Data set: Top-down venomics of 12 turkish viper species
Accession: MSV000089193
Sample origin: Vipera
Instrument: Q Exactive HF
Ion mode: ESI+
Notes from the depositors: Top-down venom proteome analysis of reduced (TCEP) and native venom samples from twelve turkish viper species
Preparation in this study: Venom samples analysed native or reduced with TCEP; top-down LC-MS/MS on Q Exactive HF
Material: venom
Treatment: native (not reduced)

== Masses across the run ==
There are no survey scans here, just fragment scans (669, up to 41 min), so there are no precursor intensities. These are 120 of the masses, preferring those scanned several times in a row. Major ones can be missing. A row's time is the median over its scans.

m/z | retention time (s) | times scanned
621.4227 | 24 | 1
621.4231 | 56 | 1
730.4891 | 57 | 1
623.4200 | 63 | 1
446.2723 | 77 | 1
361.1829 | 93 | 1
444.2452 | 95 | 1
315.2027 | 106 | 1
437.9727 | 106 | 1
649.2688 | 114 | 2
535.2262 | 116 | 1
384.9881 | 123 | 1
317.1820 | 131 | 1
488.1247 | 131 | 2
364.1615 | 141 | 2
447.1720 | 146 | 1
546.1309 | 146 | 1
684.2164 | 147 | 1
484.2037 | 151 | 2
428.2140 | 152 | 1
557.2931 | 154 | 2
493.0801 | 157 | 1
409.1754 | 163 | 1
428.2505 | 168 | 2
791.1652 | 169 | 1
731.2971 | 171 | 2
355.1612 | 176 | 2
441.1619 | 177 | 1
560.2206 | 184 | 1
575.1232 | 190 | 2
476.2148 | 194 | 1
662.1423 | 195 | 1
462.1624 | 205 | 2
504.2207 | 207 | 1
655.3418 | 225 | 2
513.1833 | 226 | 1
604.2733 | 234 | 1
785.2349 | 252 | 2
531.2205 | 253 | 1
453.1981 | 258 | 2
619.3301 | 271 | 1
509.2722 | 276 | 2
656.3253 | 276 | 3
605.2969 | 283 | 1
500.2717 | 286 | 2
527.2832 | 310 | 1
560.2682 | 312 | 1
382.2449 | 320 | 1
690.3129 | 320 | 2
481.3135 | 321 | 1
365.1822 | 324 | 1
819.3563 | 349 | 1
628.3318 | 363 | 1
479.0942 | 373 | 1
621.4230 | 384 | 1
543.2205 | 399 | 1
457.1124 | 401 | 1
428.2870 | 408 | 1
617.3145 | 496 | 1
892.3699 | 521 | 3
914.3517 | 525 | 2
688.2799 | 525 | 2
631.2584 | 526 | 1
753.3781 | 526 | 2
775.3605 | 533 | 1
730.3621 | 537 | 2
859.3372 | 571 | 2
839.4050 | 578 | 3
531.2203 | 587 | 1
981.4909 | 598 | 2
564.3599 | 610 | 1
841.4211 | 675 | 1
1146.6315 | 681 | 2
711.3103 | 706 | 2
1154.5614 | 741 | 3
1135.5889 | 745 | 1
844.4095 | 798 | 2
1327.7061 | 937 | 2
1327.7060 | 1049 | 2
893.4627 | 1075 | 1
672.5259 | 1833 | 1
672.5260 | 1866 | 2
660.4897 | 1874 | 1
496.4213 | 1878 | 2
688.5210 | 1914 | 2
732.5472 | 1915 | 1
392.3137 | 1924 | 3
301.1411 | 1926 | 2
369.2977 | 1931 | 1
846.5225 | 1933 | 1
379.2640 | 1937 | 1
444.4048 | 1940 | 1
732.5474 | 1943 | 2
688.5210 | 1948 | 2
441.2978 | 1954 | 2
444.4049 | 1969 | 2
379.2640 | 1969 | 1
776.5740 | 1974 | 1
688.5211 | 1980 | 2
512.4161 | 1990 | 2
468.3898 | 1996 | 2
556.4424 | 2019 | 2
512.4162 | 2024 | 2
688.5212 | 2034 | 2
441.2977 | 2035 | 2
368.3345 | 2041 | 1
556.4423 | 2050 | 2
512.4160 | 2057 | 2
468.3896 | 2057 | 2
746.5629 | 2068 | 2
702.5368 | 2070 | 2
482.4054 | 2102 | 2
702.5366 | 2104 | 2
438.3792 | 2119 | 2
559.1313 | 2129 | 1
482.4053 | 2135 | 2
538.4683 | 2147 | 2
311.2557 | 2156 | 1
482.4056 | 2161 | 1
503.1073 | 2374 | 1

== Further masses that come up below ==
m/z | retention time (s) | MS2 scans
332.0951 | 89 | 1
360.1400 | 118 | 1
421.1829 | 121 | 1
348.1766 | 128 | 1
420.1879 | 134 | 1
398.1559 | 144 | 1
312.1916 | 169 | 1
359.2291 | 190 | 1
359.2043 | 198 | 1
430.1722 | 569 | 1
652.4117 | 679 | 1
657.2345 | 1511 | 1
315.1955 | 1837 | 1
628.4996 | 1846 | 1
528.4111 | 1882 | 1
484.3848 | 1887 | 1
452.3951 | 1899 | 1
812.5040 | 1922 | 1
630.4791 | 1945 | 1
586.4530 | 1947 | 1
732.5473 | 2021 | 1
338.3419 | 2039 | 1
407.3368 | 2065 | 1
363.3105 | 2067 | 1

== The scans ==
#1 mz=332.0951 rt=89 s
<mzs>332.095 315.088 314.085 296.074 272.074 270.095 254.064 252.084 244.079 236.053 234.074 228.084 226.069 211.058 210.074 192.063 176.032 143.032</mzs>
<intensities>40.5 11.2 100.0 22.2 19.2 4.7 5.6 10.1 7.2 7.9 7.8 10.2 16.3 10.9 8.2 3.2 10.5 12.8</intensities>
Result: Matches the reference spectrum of N-acetylneuraminate. Formula C11H19NO9, ion [M+Na]+, structure CC(O)=NC1C(O)CC(O)(C(=O)O)OC1C(O)C(O)CO.
Annotated peaks:
143.032 = C4H8NaO4+
192.063 = C8H11NNaO3+
210.074 = C8H13NNaO4+
211.058 = C8H12NaO5+
226.069 = C8H13NNaO5+
228.084 = C8H15NNaO5+
244.079 = C8H15NNaO6+ (loss of C3H4O3)
252.084 = C10H15NNaO5+ (loss of CH4O4)
254.064 = C9H13NNaO6+ (loss of C2H6O3)
270.095 = C10H17NNaO6+ (loss of CH2O3)
272.074 = C9H15NNaO7+ (loss of C2H4O2)
314.085 = C11H17NNaO8+ (loss of H2O)
332.095 = precursor

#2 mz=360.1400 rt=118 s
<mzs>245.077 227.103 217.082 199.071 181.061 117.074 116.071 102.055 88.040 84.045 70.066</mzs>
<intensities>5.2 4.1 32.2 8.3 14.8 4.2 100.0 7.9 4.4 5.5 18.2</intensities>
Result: Tentatively Asp-Glu-Pro, NC(CC(=O)O)C(=O)NC(CCC(=O)O)C(=O)N1CCCC1C(=O)O or a related isomer (C14H21N3O8, [M+H]+). Confidence 0.52.
Structure candidates for C14H21N3O8 [M+H]+, most likely first:
Asp-Glu-Pro, NC(CC(=O)O)C(=O)NC(CCC(=O)O)C(=O)N1CCCC1C(=O)O 29%
something else 71%
Annotated peaks:
70.066 = C4H8N+
84.045 = C4H6NO+
88.040 = C3H6NO2+
102.055 = C4H8NO2+
116.071 = C5H10NO2+
181.061 = C8H9N2O3+
199.071 = C8H11N2O4+
217.082 = C8H13N2O5+
227.103 = C10H15N2O4+
245.077 = C9H13N2O6+

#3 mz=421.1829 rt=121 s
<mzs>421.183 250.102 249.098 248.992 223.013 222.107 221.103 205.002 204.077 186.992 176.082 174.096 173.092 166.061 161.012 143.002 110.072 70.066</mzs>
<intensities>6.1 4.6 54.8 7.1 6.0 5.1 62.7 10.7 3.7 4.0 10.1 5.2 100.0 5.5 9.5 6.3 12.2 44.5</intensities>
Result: Tentatively O=C(O)CNC(=O)C1CCCN1C(=O)C(Cc1cnc[nH]1)NC(=O)C1CCC(=O)N1 or a related isomer (C18H24N6O6, [M+H]+). Confidence 0.59. Class: Polypeptides.
Annotated peaks:
70.066 = C4H8N+
110.072 = C5H8N3+
166.061 = C7H8N3O2+
173.092 = C7H13N2O3+
176.082 = C9H10N3O+
249.098 = C11H13N4O3+
421.183 = precursor

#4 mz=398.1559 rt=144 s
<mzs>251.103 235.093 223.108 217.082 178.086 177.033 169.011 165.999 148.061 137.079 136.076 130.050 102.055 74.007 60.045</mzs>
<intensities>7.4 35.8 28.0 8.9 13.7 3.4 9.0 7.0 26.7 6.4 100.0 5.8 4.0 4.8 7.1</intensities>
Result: Tentatively Tyr-Ser-Glu, NC(Cc1ccc(O)cc1)C(=O)NC(CO)C(=O)NC(CCC(=O)O)C(=O)O or a related isomer (C17H23N3O8, [M+H]+). Confidence 0.65. Class: Polypeptides.
Annotated peaks:
60.045 = C2H6NO+
130.050 = C5H8NO3+
136.076 = C8H10NO+
148.061 = C5H10NO4+
165.999 = C3H4NO7+
178.086 = C10H12NO2+
217.082 = C8H13N2O5+
223.108 = C11H15N2O3+
235.093 = C8H15N2O6+
251.103 = C12H15N2O4+

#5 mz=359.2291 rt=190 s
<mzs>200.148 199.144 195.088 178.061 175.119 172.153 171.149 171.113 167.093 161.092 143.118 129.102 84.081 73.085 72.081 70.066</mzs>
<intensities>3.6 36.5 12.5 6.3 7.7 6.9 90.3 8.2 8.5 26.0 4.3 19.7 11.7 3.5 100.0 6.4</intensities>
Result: Tentatively CC(NC(=O)C(C)NC(=O)C(NC(=O)C(N)C(C)C)C(C)C)C(=O)O or a related isomer (C16H30N4O5, [M+H]+). Confidence 0.66. Class: Polypeptides.
Annotated peaks:
70.066 = C4H8N+
72.081 = C4H10N+
84.081 = C5H10N+
129.102 = C6H13N2O+
143.118 = C7H15N2O+
161.092 = C6H13N2O3+
167.093 = C7H11N4O+
171.113 = C8H15N2O2+
171.149 = C9H19N2O+
175.119 = C6H15N4O2+
178.061 = C8H8N3O2+
195.088 = C8H11N4O2+
199.144 = C10H19N2O2+

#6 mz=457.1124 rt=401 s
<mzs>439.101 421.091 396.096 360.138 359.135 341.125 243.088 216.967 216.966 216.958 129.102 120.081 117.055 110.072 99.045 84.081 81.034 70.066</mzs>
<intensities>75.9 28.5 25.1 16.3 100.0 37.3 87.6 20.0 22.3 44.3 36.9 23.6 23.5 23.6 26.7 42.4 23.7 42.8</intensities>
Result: Level 3: C17H21N4O9P | [M+H]+ | flavin mononucleotide or isomer | Cc1cc2nc3c(=O)[nH]c(=O)nc-3n(CC(O)C(O)C(O)COP(=O)(O)O)c2cc1C.
Annotated peaks:
70.066 = C4H8N+
81.034 = C5H5O+
84.081 = C5H10N+
99.045 = C5H7O2+
117.055 = C5H9O3+
359.135 = C17H19N4O5+ (loss of H3PO4)
396.096 = C16H19N3O7P+ (loss of CH3NO2)
421.091 = C17H18N4O7P+ (loss of 2 H2O)
439.101 = C17H20N4O8P+ (loss of H2O)

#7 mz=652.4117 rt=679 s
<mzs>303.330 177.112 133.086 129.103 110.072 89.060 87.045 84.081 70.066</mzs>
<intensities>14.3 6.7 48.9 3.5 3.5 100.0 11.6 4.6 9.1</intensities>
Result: [M+NH4]+ of C28H58O15, probably HO-PEG14-OH, OCCOCCOCCOCCOCCOCCOCCOCCOCCOCCOCCOCCOCCOCCO. Confidence 0.83. Class: Organooxygen compounds.
Structure candidates for C28H58O15 [M+NH4]+, most likely first:
HO-PEG14-OH, OCCOCCOCCOCCOCCOCCOCCOCCOCCOCCOCCOCCOCCOCCO 83%
something else 17%
Annotated peaks:
87.045 = C4H7O2+
89.060 = C4H9O2+ (piece *CCOCCO)
133.086 = C6H13O3+ (piece *CCOCCOCCO)
177.112 = C8H17O4+ (piece *CCOCCOCCOCCO)

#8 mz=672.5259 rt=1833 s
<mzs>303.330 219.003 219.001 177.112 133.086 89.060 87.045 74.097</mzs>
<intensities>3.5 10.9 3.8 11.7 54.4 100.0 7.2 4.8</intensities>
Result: Likely CCCCCCCCCCCCCCOCCOCCOCCOCCOCCOCCOCCOCCOCCOCCO or a close isomer (C34H70O11, [M+NH4]+). Confidence 0.73. Class: Organooxygen compounds.
Annotated peaks:
87.045 = C4H7O2+
89.060 = C4H9O2+
133.086 = C6H13O3+
177.112 = C8H17O4+

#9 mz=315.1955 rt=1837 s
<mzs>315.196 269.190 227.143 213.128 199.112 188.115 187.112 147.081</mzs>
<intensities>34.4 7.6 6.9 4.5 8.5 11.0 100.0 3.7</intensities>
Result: [M+H]+, C20H26O3, c1cc2c(cc1C(C)C)C(=O)CC1C(C)(C(=O)O)CCCC21C, 1,4a-dimethyl-9-oxo-7-propan-2-yl-3,4,10,10a-tetrahydro-2H-phenanthrene-1-carboxylic acid [level 2]. Belongs to Prenol lipids.
Annotated peaks:
147.081 = C10H11O+
187.112 = C13H15O+
199.112 = C14H15O+
213.128 = C15H17O+
227.143 = C16H19O+ (loss of C4H8O2)
269.190 = C19H25O+ (loss of CH2O2)
315.196 = precursor

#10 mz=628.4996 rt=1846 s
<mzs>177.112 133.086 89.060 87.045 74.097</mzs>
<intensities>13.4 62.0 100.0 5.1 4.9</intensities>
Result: Tentatively CCCCCCCCCCCCCCOCCOCCOCCOCCOCCOCCOCCOCCOCCO or a related isomer (C32H66O10, [M+NH4]+). Confidence 0.65.
Annotated peaks:
87.045 = C4H7O2+
89.060 = C4H9O2+
133.086 = C6H13O3+
177.112 = C8H17O4+

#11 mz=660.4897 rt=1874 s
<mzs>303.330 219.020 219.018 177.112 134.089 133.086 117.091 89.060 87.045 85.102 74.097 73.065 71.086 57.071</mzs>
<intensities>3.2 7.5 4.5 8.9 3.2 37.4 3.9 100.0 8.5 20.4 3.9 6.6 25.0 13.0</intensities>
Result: Tentatively CCCCCCCCCCOCCOCCOCCOCCOCCOCCOCCOCCOCCOCCOCCO or a related isomer (C32H66O12, [M+NH4]+). Confidence 0.61. Class: Organooxygen compounds.
Annotated peaks:
57.071 = C4H9+
71.086 = C5H11+
73.065 = C4H9O+
85.102 = C6H13+
87.045 = C4H7O2+
89.060 = C4H9O2+
133.086 = C6H13O3+
177.112 = C8H17O4+

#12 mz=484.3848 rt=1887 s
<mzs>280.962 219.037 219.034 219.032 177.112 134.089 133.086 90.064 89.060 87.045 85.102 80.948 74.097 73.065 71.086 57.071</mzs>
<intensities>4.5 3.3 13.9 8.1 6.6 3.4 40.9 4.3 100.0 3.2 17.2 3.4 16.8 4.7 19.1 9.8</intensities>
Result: Tentatively CCCCCCCCCCOCCOCCOCCOCCOCCOCCOCCO or a related isomer (C24H50O8, [M+NH4]+). Confidence 0.64. Class: Organooxygen compounds.
Annotated peaks:
57.071 = C4H9+
71.086 = C5H11+
73.065 = C4H9O+
85.102 = C6H13+
89.060 = C4H9O2+
133.086 = C6H13O3+
177.112 = C8H17O4+

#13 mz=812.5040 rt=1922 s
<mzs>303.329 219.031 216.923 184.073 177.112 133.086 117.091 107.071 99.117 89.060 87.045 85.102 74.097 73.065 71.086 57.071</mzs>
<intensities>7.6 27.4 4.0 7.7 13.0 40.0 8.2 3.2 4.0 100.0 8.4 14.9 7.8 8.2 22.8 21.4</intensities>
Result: Tentatively CCCCCCCCCCCCOCCOCCOCCOCCOCCOCCOCCOCCOCCOCCOCCOCCOS(=O)(=O)O or a related isomer (C36H74O16S, [M+NH4]+). Confidence 0.51.
Annotated peaks:
57.071 = C4H9+
71.086 = C5H11+
73.065 = C4H9O+
85.102 = C6H13+
87.045 = C4H7O2+
89.060 = C4H9O2+
117.091 = C6H13O2+
133.086 = C6H13O3+
177.112 = C8H17O4+

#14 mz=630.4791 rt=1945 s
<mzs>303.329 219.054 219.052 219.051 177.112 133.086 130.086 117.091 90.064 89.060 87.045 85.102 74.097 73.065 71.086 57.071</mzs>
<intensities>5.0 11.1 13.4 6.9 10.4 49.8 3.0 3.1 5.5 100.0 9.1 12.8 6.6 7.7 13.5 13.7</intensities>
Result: Tentatively CCCCCCCCCCCOCCOCCOCCOCCOCCOCCOCCOCCOCCOCCO or a related isomer (C31H64O11, [M+NH4]+). Confidence 0.57. Class: Organooxygen compounds.
Annotated peaks:
57.071 = C4H9+
71.086 = C5H11+
73.065 = C4H9O+
85.102 = C6H13+
87.045 = C4H7O2+
89.060 = C4H9O2+
133.086 = C6H13O3+
177.112 = C8H17O4+
219.051 = C8H11O7+

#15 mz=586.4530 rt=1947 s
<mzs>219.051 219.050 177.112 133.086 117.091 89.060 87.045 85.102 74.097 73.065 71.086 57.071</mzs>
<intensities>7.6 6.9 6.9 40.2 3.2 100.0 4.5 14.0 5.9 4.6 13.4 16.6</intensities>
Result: Tentatively CCCCCCCCCCCOCCOCCOCCOCCOCCOCCOCCOCCOCCO or a related isomer (C29H60O10, [M+NH4]+). Confidence 0.52. Class: Organooxygen compounds.
Annotated peaks:
57.071 = C4H9+
71.086 = C5H11+
73.065 = C4H9O+
85.102 = C6H13+
87.045 = C4H7O2+
89.060 = C4H9O2+
133.086 = C6H13O3+
177.112 = C8H17O4+
219.050 = C8H11O7+
219.051 = C8H11O7+

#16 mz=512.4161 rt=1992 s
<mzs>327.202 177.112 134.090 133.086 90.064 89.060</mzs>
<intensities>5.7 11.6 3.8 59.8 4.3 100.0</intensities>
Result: Tentatively Dodecylheptaglycol, CCCCCCCCCCCCOCCOCCOCCOCCOCCOCCOCCO or a related isomer (C26H54O8, [M+NH4]+). Confidence 0.56. Class: Organooxygen compounds.
Annotated peaks:
89.060 = C4H9O2+
133.086 = C6H13O3+
177.112 = C8H17O4+
327.202 = C14H31O8+

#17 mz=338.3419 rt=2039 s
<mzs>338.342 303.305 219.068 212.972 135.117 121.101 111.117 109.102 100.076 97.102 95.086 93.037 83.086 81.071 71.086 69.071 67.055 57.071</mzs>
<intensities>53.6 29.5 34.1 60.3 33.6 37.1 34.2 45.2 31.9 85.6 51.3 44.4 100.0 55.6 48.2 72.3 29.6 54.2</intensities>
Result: A weak lead: FA 22:1 amide, C22H43NO, [M+H]+. Confidence 0.56.
Annotated peaks:
57.071 = C4H9+
67.055 = C5H7+
69.071 = C5H9+
71.086 = C5H11+
81.071 = C6H9+
83.086 = C6H11+
95.086 = C7H11+
97.102 = C7H13+
100.076 = C5H10NO+
109.102 = C8H13+
111.117 = C8H15+
121.101 = C9H13+
135.117 = C10H15+
303.305 = C22H39+ (loss of H2O + NH3)
338.342 = precursor

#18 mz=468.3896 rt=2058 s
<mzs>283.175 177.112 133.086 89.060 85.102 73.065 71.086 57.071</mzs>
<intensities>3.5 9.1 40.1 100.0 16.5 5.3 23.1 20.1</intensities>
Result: Tentatively Hexaethylene glycol monododecyl ether, CCCCCCCCCCCCOCCOCCOCCOCCOCCOCCO or a related isomer (C24H50O7, [M+NH4]+). Confidence 0.57.
Annotated peaks:
57.071 = C4H9+
71.086 = C5H11+
73.065 = C4H9O+
85.102 = C6H13+

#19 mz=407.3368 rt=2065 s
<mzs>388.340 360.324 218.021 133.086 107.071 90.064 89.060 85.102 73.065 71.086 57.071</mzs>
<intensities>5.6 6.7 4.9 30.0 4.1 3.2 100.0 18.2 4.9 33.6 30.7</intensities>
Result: Likely Laureth-5, CCCCCCCCCCCCOCCOCCOCCOCCOCCO or a close isomer (C22H46O6, [M+H]+). Confidence 0.80. Class: Organooxygen compounds.
Annotated peaks:
57.071 = C4H9+
71.086 = C5H11+
73.065 = C4H9O+
85.102 = C6H13+
107.071 = C4H11O3+

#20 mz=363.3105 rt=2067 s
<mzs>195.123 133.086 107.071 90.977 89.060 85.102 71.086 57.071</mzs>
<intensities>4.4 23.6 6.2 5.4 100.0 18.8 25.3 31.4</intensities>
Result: Likely 3,6,9,12-Tetraoxatetracosan-1-ol, CCCCCCCCCCCCOCCOCCOCCOCCO or a close isomer (C20H42O5, [M+H]+). Confidence 0.89.
Annotated peaks:
57.071 = C4H9+
71.086 = C5H11+
85.102 = C6H13+
107.071 = C4H11O3+
195.123 = C8H19O5+

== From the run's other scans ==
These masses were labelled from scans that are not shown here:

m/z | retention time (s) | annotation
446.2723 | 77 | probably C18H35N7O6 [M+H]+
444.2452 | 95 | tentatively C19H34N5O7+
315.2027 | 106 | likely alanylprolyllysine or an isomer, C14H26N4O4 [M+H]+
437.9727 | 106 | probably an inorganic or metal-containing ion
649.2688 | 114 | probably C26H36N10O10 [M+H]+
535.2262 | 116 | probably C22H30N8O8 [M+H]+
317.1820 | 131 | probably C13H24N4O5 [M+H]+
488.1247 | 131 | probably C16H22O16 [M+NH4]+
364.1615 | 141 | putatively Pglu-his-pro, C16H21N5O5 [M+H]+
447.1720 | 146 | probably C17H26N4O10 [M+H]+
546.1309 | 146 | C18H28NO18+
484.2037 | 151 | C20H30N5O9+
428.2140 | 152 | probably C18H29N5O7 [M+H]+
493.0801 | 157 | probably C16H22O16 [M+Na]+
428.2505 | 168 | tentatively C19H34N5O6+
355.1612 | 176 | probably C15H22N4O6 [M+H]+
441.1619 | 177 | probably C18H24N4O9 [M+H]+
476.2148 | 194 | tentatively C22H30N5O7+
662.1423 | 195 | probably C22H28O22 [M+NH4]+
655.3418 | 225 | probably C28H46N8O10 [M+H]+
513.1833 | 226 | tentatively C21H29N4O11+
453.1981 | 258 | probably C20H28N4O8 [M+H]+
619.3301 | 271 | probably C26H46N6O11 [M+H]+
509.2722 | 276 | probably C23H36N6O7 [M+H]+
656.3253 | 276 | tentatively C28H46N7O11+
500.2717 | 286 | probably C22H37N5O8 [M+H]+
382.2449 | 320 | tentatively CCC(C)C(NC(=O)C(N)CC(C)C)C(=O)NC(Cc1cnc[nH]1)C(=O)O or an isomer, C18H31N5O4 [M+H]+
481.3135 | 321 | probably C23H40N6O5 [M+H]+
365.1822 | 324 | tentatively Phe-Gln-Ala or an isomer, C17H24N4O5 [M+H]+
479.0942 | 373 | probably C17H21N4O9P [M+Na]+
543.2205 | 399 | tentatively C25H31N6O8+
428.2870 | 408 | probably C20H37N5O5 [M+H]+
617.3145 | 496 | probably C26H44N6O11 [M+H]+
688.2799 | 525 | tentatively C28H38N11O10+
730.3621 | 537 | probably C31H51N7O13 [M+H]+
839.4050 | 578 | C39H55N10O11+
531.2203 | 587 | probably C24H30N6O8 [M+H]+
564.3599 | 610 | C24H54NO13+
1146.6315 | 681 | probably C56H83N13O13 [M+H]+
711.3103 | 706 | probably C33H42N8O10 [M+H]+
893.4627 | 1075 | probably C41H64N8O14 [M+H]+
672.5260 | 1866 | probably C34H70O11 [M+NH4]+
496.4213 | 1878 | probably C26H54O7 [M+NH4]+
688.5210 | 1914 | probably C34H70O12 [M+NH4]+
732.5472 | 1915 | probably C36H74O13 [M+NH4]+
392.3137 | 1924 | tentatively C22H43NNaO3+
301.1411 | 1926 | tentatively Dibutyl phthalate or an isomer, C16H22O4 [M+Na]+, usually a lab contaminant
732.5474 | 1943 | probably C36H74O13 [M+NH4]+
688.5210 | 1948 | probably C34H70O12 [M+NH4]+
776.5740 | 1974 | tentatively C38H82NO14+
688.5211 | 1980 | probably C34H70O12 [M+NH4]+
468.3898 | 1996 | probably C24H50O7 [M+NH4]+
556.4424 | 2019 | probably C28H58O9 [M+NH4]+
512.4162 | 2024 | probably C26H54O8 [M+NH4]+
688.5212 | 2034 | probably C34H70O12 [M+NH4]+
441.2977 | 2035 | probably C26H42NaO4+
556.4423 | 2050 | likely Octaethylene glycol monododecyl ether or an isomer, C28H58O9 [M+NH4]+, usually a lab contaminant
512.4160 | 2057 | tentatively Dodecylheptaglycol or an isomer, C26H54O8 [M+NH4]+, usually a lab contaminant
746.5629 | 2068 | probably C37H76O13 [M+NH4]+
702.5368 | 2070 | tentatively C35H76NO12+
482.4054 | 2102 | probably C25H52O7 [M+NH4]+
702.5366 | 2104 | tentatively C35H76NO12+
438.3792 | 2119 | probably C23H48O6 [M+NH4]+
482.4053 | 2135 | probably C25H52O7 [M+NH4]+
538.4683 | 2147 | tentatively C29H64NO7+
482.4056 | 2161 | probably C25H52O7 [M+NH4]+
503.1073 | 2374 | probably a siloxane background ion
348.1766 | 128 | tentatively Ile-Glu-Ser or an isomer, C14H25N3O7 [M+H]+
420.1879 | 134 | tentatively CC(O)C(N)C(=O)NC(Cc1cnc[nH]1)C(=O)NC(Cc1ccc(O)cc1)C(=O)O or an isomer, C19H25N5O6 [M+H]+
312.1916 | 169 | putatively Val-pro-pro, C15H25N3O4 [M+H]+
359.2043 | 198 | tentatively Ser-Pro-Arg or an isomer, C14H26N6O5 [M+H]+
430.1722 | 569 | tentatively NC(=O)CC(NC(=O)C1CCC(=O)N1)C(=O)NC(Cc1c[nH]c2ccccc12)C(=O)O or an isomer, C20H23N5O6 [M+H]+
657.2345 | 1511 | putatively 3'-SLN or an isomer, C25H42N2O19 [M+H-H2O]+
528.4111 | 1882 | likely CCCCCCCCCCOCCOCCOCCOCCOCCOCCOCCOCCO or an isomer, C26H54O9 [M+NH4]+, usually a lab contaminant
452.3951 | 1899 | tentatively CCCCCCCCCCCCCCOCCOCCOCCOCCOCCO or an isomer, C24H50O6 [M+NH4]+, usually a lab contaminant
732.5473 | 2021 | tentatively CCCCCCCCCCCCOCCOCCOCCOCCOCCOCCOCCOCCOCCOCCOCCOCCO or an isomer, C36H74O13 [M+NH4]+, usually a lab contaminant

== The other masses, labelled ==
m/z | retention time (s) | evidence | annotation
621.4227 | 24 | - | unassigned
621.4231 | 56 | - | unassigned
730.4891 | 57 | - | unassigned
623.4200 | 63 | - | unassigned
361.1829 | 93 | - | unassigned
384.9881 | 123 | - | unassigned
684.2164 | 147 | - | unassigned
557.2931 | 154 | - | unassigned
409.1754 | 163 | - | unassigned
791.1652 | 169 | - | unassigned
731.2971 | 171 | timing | probably [2M+Na]+ of the molecule that gives 355.1612 (C15H22N4O6)
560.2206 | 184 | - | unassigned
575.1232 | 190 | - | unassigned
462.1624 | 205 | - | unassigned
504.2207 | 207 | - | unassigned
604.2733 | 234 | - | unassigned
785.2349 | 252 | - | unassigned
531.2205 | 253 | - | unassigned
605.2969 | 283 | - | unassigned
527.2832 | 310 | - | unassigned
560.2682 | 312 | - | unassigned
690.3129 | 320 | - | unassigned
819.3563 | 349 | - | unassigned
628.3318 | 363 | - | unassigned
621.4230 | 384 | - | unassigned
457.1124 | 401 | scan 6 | tentatively flavin mononucleotide or an isomer, C17H21N4O9P [M+H]+
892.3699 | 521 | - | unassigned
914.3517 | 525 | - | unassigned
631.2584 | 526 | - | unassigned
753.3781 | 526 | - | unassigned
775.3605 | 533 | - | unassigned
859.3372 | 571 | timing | probably [2M+H]+ of the molecule that gives 430.1722 (C20H23N5O6)
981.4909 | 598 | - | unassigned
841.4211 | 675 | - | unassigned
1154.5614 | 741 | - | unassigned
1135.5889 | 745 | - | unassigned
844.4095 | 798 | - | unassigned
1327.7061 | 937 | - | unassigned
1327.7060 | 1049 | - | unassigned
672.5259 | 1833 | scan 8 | likely CCCCCCCCCCCCCCOCCOCCOCCOCCOCCOCCOCCOCCOCCOCCO or an isomer, C34H70O11 [M+NH4]+, usually a lab contaminant
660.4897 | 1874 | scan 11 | tentatively CCCCCCCCCCOCCOCCOCCOCCOCCOCCOCCOCCOCCOCCOCCO or an isomer, C32H66O12 [M+NH4]+, usually a lab contaminant
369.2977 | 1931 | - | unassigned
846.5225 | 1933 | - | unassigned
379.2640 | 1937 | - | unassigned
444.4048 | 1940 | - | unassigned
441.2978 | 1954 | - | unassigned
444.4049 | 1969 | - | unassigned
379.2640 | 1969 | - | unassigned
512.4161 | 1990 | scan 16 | tentatively Dodecylheptaglycol or an isomer, C26H54O8 [M+NH4]+, usually a lab contaminant
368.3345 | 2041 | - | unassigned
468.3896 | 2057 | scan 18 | tentatively Hexaethylene glycol monododecyl ether or an isomer, C24H50O7 [M+NH4]+, usually a lab contaminant
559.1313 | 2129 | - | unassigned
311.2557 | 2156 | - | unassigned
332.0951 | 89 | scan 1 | putatively N-acetylneuraminate, C11H19NO9 [M+Na]+
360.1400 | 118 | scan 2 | tentatively Asp-Glu-Pro or an isomer, C14H21N3O8 [M+H]+
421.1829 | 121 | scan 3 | tentatively O=C(O)CNC(=O)C1CCCN1C(=O)C(Cc1cnc[nH]1)NC(=O)C1CCC(=O)N1 or an isomer, C18H24N6O6 [M+H]+
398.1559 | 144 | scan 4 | tentatively Tyr-Ser-Glu or an isomer, C17H23N3O8 [M+H]+
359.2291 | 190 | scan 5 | tentatively CC(NC(=O)C(C)NC(=O)C(NC(=O)C(N)C(C)C)C(C)C)C(=O)O or an isomer, C16H30N4O5 [M+H]+
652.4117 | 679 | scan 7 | likely HO-PEG14-OH, C28H58O15 [M+NH4]+, usually a lab contaminant
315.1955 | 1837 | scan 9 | putatively 1,4a-dimethyl-9-oxo-7-propan-2-yl-3,4,10,10a-tetrahydro-2H-phenanthrene-1-carboxylic acid, C20H26O3 [M+H]+
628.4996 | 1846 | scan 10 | tentatively CCCCCCCCCCCCCCOCCOCCOCCOCCOCCOCCOCCOCCOCCO or an isomer, C32H66O10 [M+NH4]+, usually a lab contaminant
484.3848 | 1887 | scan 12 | tentatively CCCCCCCCCCOCCOCCOCCOCCOCCOCCOCCO or an isomer, C24H50O8 [M+NH4]+, usually a lab contaminant
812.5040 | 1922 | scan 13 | tentatively CCCCCCCCCCCCOCCOCCOCCOCCOCCOCCOCCOCCOCCOCCOCCOCCOS(=O)(=O)O or an isomer, C36H74O16S [M+NH4]+, usually a lab contaminant
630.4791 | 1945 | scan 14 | tentatively CCCCCCCCCCCOCCOCCOCCOCCOCCOCCOCCOCCOCCOCCO or an isomer, C31H64O11 [M+NH4]+, usually a lab contaminant
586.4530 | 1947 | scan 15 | tentatively CCCCCCCCCCCOCCOCCOCCOCCOCCOCCOCCOCCOCCO or an isomer, C29H60O10 [M+NH4]+, usually a lab contaminant
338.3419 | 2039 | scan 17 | tentatively FA 22:1 amide, C22H43NO [M+H]+, usually a lab contaminant
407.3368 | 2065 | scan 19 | likely Laureth-5 or an isomer, C22H46O6 [M+H]+, usually a lab contaminant
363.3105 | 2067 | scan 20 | likely 3,6,9,12-Tetraoxatetracosan-1-ol or an isomer, C20H42O5 [M+H]+, usually a lab contaminant

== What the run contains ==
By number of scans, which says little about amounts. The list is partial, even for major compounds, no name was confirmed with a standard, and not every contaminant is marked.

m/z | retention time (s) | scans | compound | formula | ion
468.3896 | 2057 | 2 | tentatively Hexaethylene glycol monododecyl ether or an isomer, usually a lab contaminant | C24H50O7 | [M+NH4]+
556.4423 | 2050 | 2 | likely Octaethylene glycol monododecyl ether or an isomer, usually a lab contaminant | C28H58O9 | [M+NH4]+
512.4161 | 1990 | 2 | tentatively Dodecylheptaglycol or an isomer, usually a lab contaminant | C26H54O8 | [M+NH4]+
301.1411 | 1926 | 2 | tentatively Dibutyl phthalate or an isomer, usually a lab contaminant | C16H22O4 | [M+Na]+
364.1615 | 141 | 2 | putatively Pglu-his-pro | C16H21N5O5 | [M+H]+
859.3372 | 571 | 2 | tentatively NC(=O)CC(NC(=O)C1CCC(=O)N1)C(=O)NC(Cc1c[nH]c2ccccc12)C(=O)O or an isomer | C20H23N5O6 | probably [2M+H]+
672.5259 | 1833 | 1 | likely CCCCCCCCCCCCCCOCCOCCOCCOCCOCCOCCOCCOCCOCCOCCO or an isomer, usually a lab contaminant | C34H70O11 | [M+NH4]+
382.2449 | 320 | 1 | tentatively CCC(C)C(NC(=O)C(N)CC(C)C)C(=O)NC(Cc1cnc[nH]1)C(=O)O or an isomer | C18H31N5O4 | [M+H]+
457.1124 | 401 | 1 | tentatively flavin mononucleotide or an isomer | C17H21N4O9P | [M+H]+
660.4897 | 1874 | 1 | tentatively CCCCCCCCCCOCCOCCOCCOCCOCCOCCOCCOCCOCCOCCOCCO or an isomer, usually a lab contaminant | C32H66O12 | [M+NH4]+
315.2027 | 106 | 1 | likely alanylprolyllysine or an isomer | C14H26N4O4 | [M+H]+
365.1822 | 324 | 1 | tentatively Phe-Gln-Ala or an isomer | C17H24N4O5 | [M+H]+
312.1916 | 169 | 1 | putatively Val-pro-pro | C15H25N3O4 | [M+H]+
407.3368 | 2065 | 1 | likely Laureth-5 or an isomer, usually a lab contaminant | C22H46O6 | [M+H]+
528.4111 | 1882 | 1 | likely CCCCCCCCCCOCCOCCOCCOCCOCCOCCOCCOCCO or an isomer, usually a lab contaminant | C26H54O9 | [M+NH4]+
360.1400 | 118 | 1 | tentatively Asp-Glu-Pro or an isomer | C14H21N3O8 | [M+H]+
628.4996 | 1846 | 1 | tentatively CCCCCCCCCCCCCCOCCOCCOCCOCCOCCOCCOCCOCCOCCO or an isomer, usually a lab contaminant | C32H66O10 | [M+NH4]+
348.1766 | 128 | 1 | tentatively Ile-Glu-Ser or an isomer | C14H25N3O7 | [M+H]+
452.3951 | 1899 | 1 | tentatively CCCCCCCCCCCCCCOCCOCCOCCOCCOCCO or an isomer, usually a lab contaminant | C24H50O6 | [M+NH4]+
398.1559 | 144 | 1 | tentatively Tyr-Ser-Glu or an isomer | C17H23N3O8 | [M+H]+
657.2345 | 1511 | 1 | putatively 3'-SLN or an isomer | C25H42N2O19 | [M+H-H2O]+
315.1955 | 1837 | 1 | putatively 1,4a-dimethyl-9-oxo-7-propan-2-yl-3,4,10,10a-tetrahydro-2H-phenanthrene-1-carboxylic acid | C20H26O3 | [M+H]+
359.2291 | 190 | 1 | tentatively CC(NC(=O)C(C)NC(=O)C(NC(=O)C(N)C(C)C)C(C)C)C(=O)O or an isomer | C16H30N4O5 | [M+H]+
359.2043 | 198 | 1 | tentatively Ser-Pro-Arg or an isomer | C14H26N6O5 | [M+H]+
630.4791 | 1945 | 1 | tentatively CCCCCCCCCCCOCCOCCOCCOCCOCCOCCOCCOCCOCCOCCO or an isomer, usually a lab contaminant | C31H64O11 | [M+NH4]+
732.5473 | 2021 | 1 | tentatively CCCCCCCCCCCCOCCOCCOCCOCCOCCOCCOCCOCCOCCOCCOCCOCCO or an isomer, usually a lab contaminant | C36H74O13 | [M+NH4]+
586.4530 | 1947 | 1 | tentatively CCCCCCCCCCCOCCOCCOCCOCCOCCOCCOCCOCCOCCO or an isomer, usually a lab contaminant | C29H60O10 | [M+NH4]+
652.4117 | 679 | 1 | likely HO-PEG14-OH, usually a lab contaminant | C28H58O15 | [M+NH4]+
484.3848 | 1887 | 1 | tentatively CCCCCCCCCCOCCOCCOCCOCCOCCOCCOCCO or an isomer, usually a lab contaminant | C24H50O8 | [M+NH4]+
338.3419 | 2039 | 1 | tentatively FA 22:1 amide, usually a lab contaminant | C22H43NO | [M+H]+
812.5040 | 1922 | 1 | tentatively CCCCCCCCCCCCOCCOCCOCCOCCOCCOCCOCCOCCOCCOCCOCCOCCOS(=O)(=O)O or an isomer, usually a lab contaminant | C36H74O16S | [M+NH4]+
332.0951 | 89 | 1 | putatively N-acetylneuraminate | C11H19NO9 | [M+Na]+
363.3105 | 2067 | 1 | likely 3,6,9,12-Tetraoxatetracosan-1-ol or an isomer, usually a lab contaminant | C20H42O5 | [M+H]+
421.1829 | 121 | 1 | tentatively O=C(O)CNC(=O)C1CCCN1C(=O)C(Cc1cnc[nH]1)NC(=O)C1CCC(=O)N1 or an isomer | C18H24N6O6 | [M+H]+
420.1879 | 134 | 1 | tentatively CC(O)C(N)C(=O)NC(Cc1cnc[nH]1)C(=O)NC(Cc1ccc(O)cc1)C(=O)O or an isomer | C19H25N5O6 | [M+H]+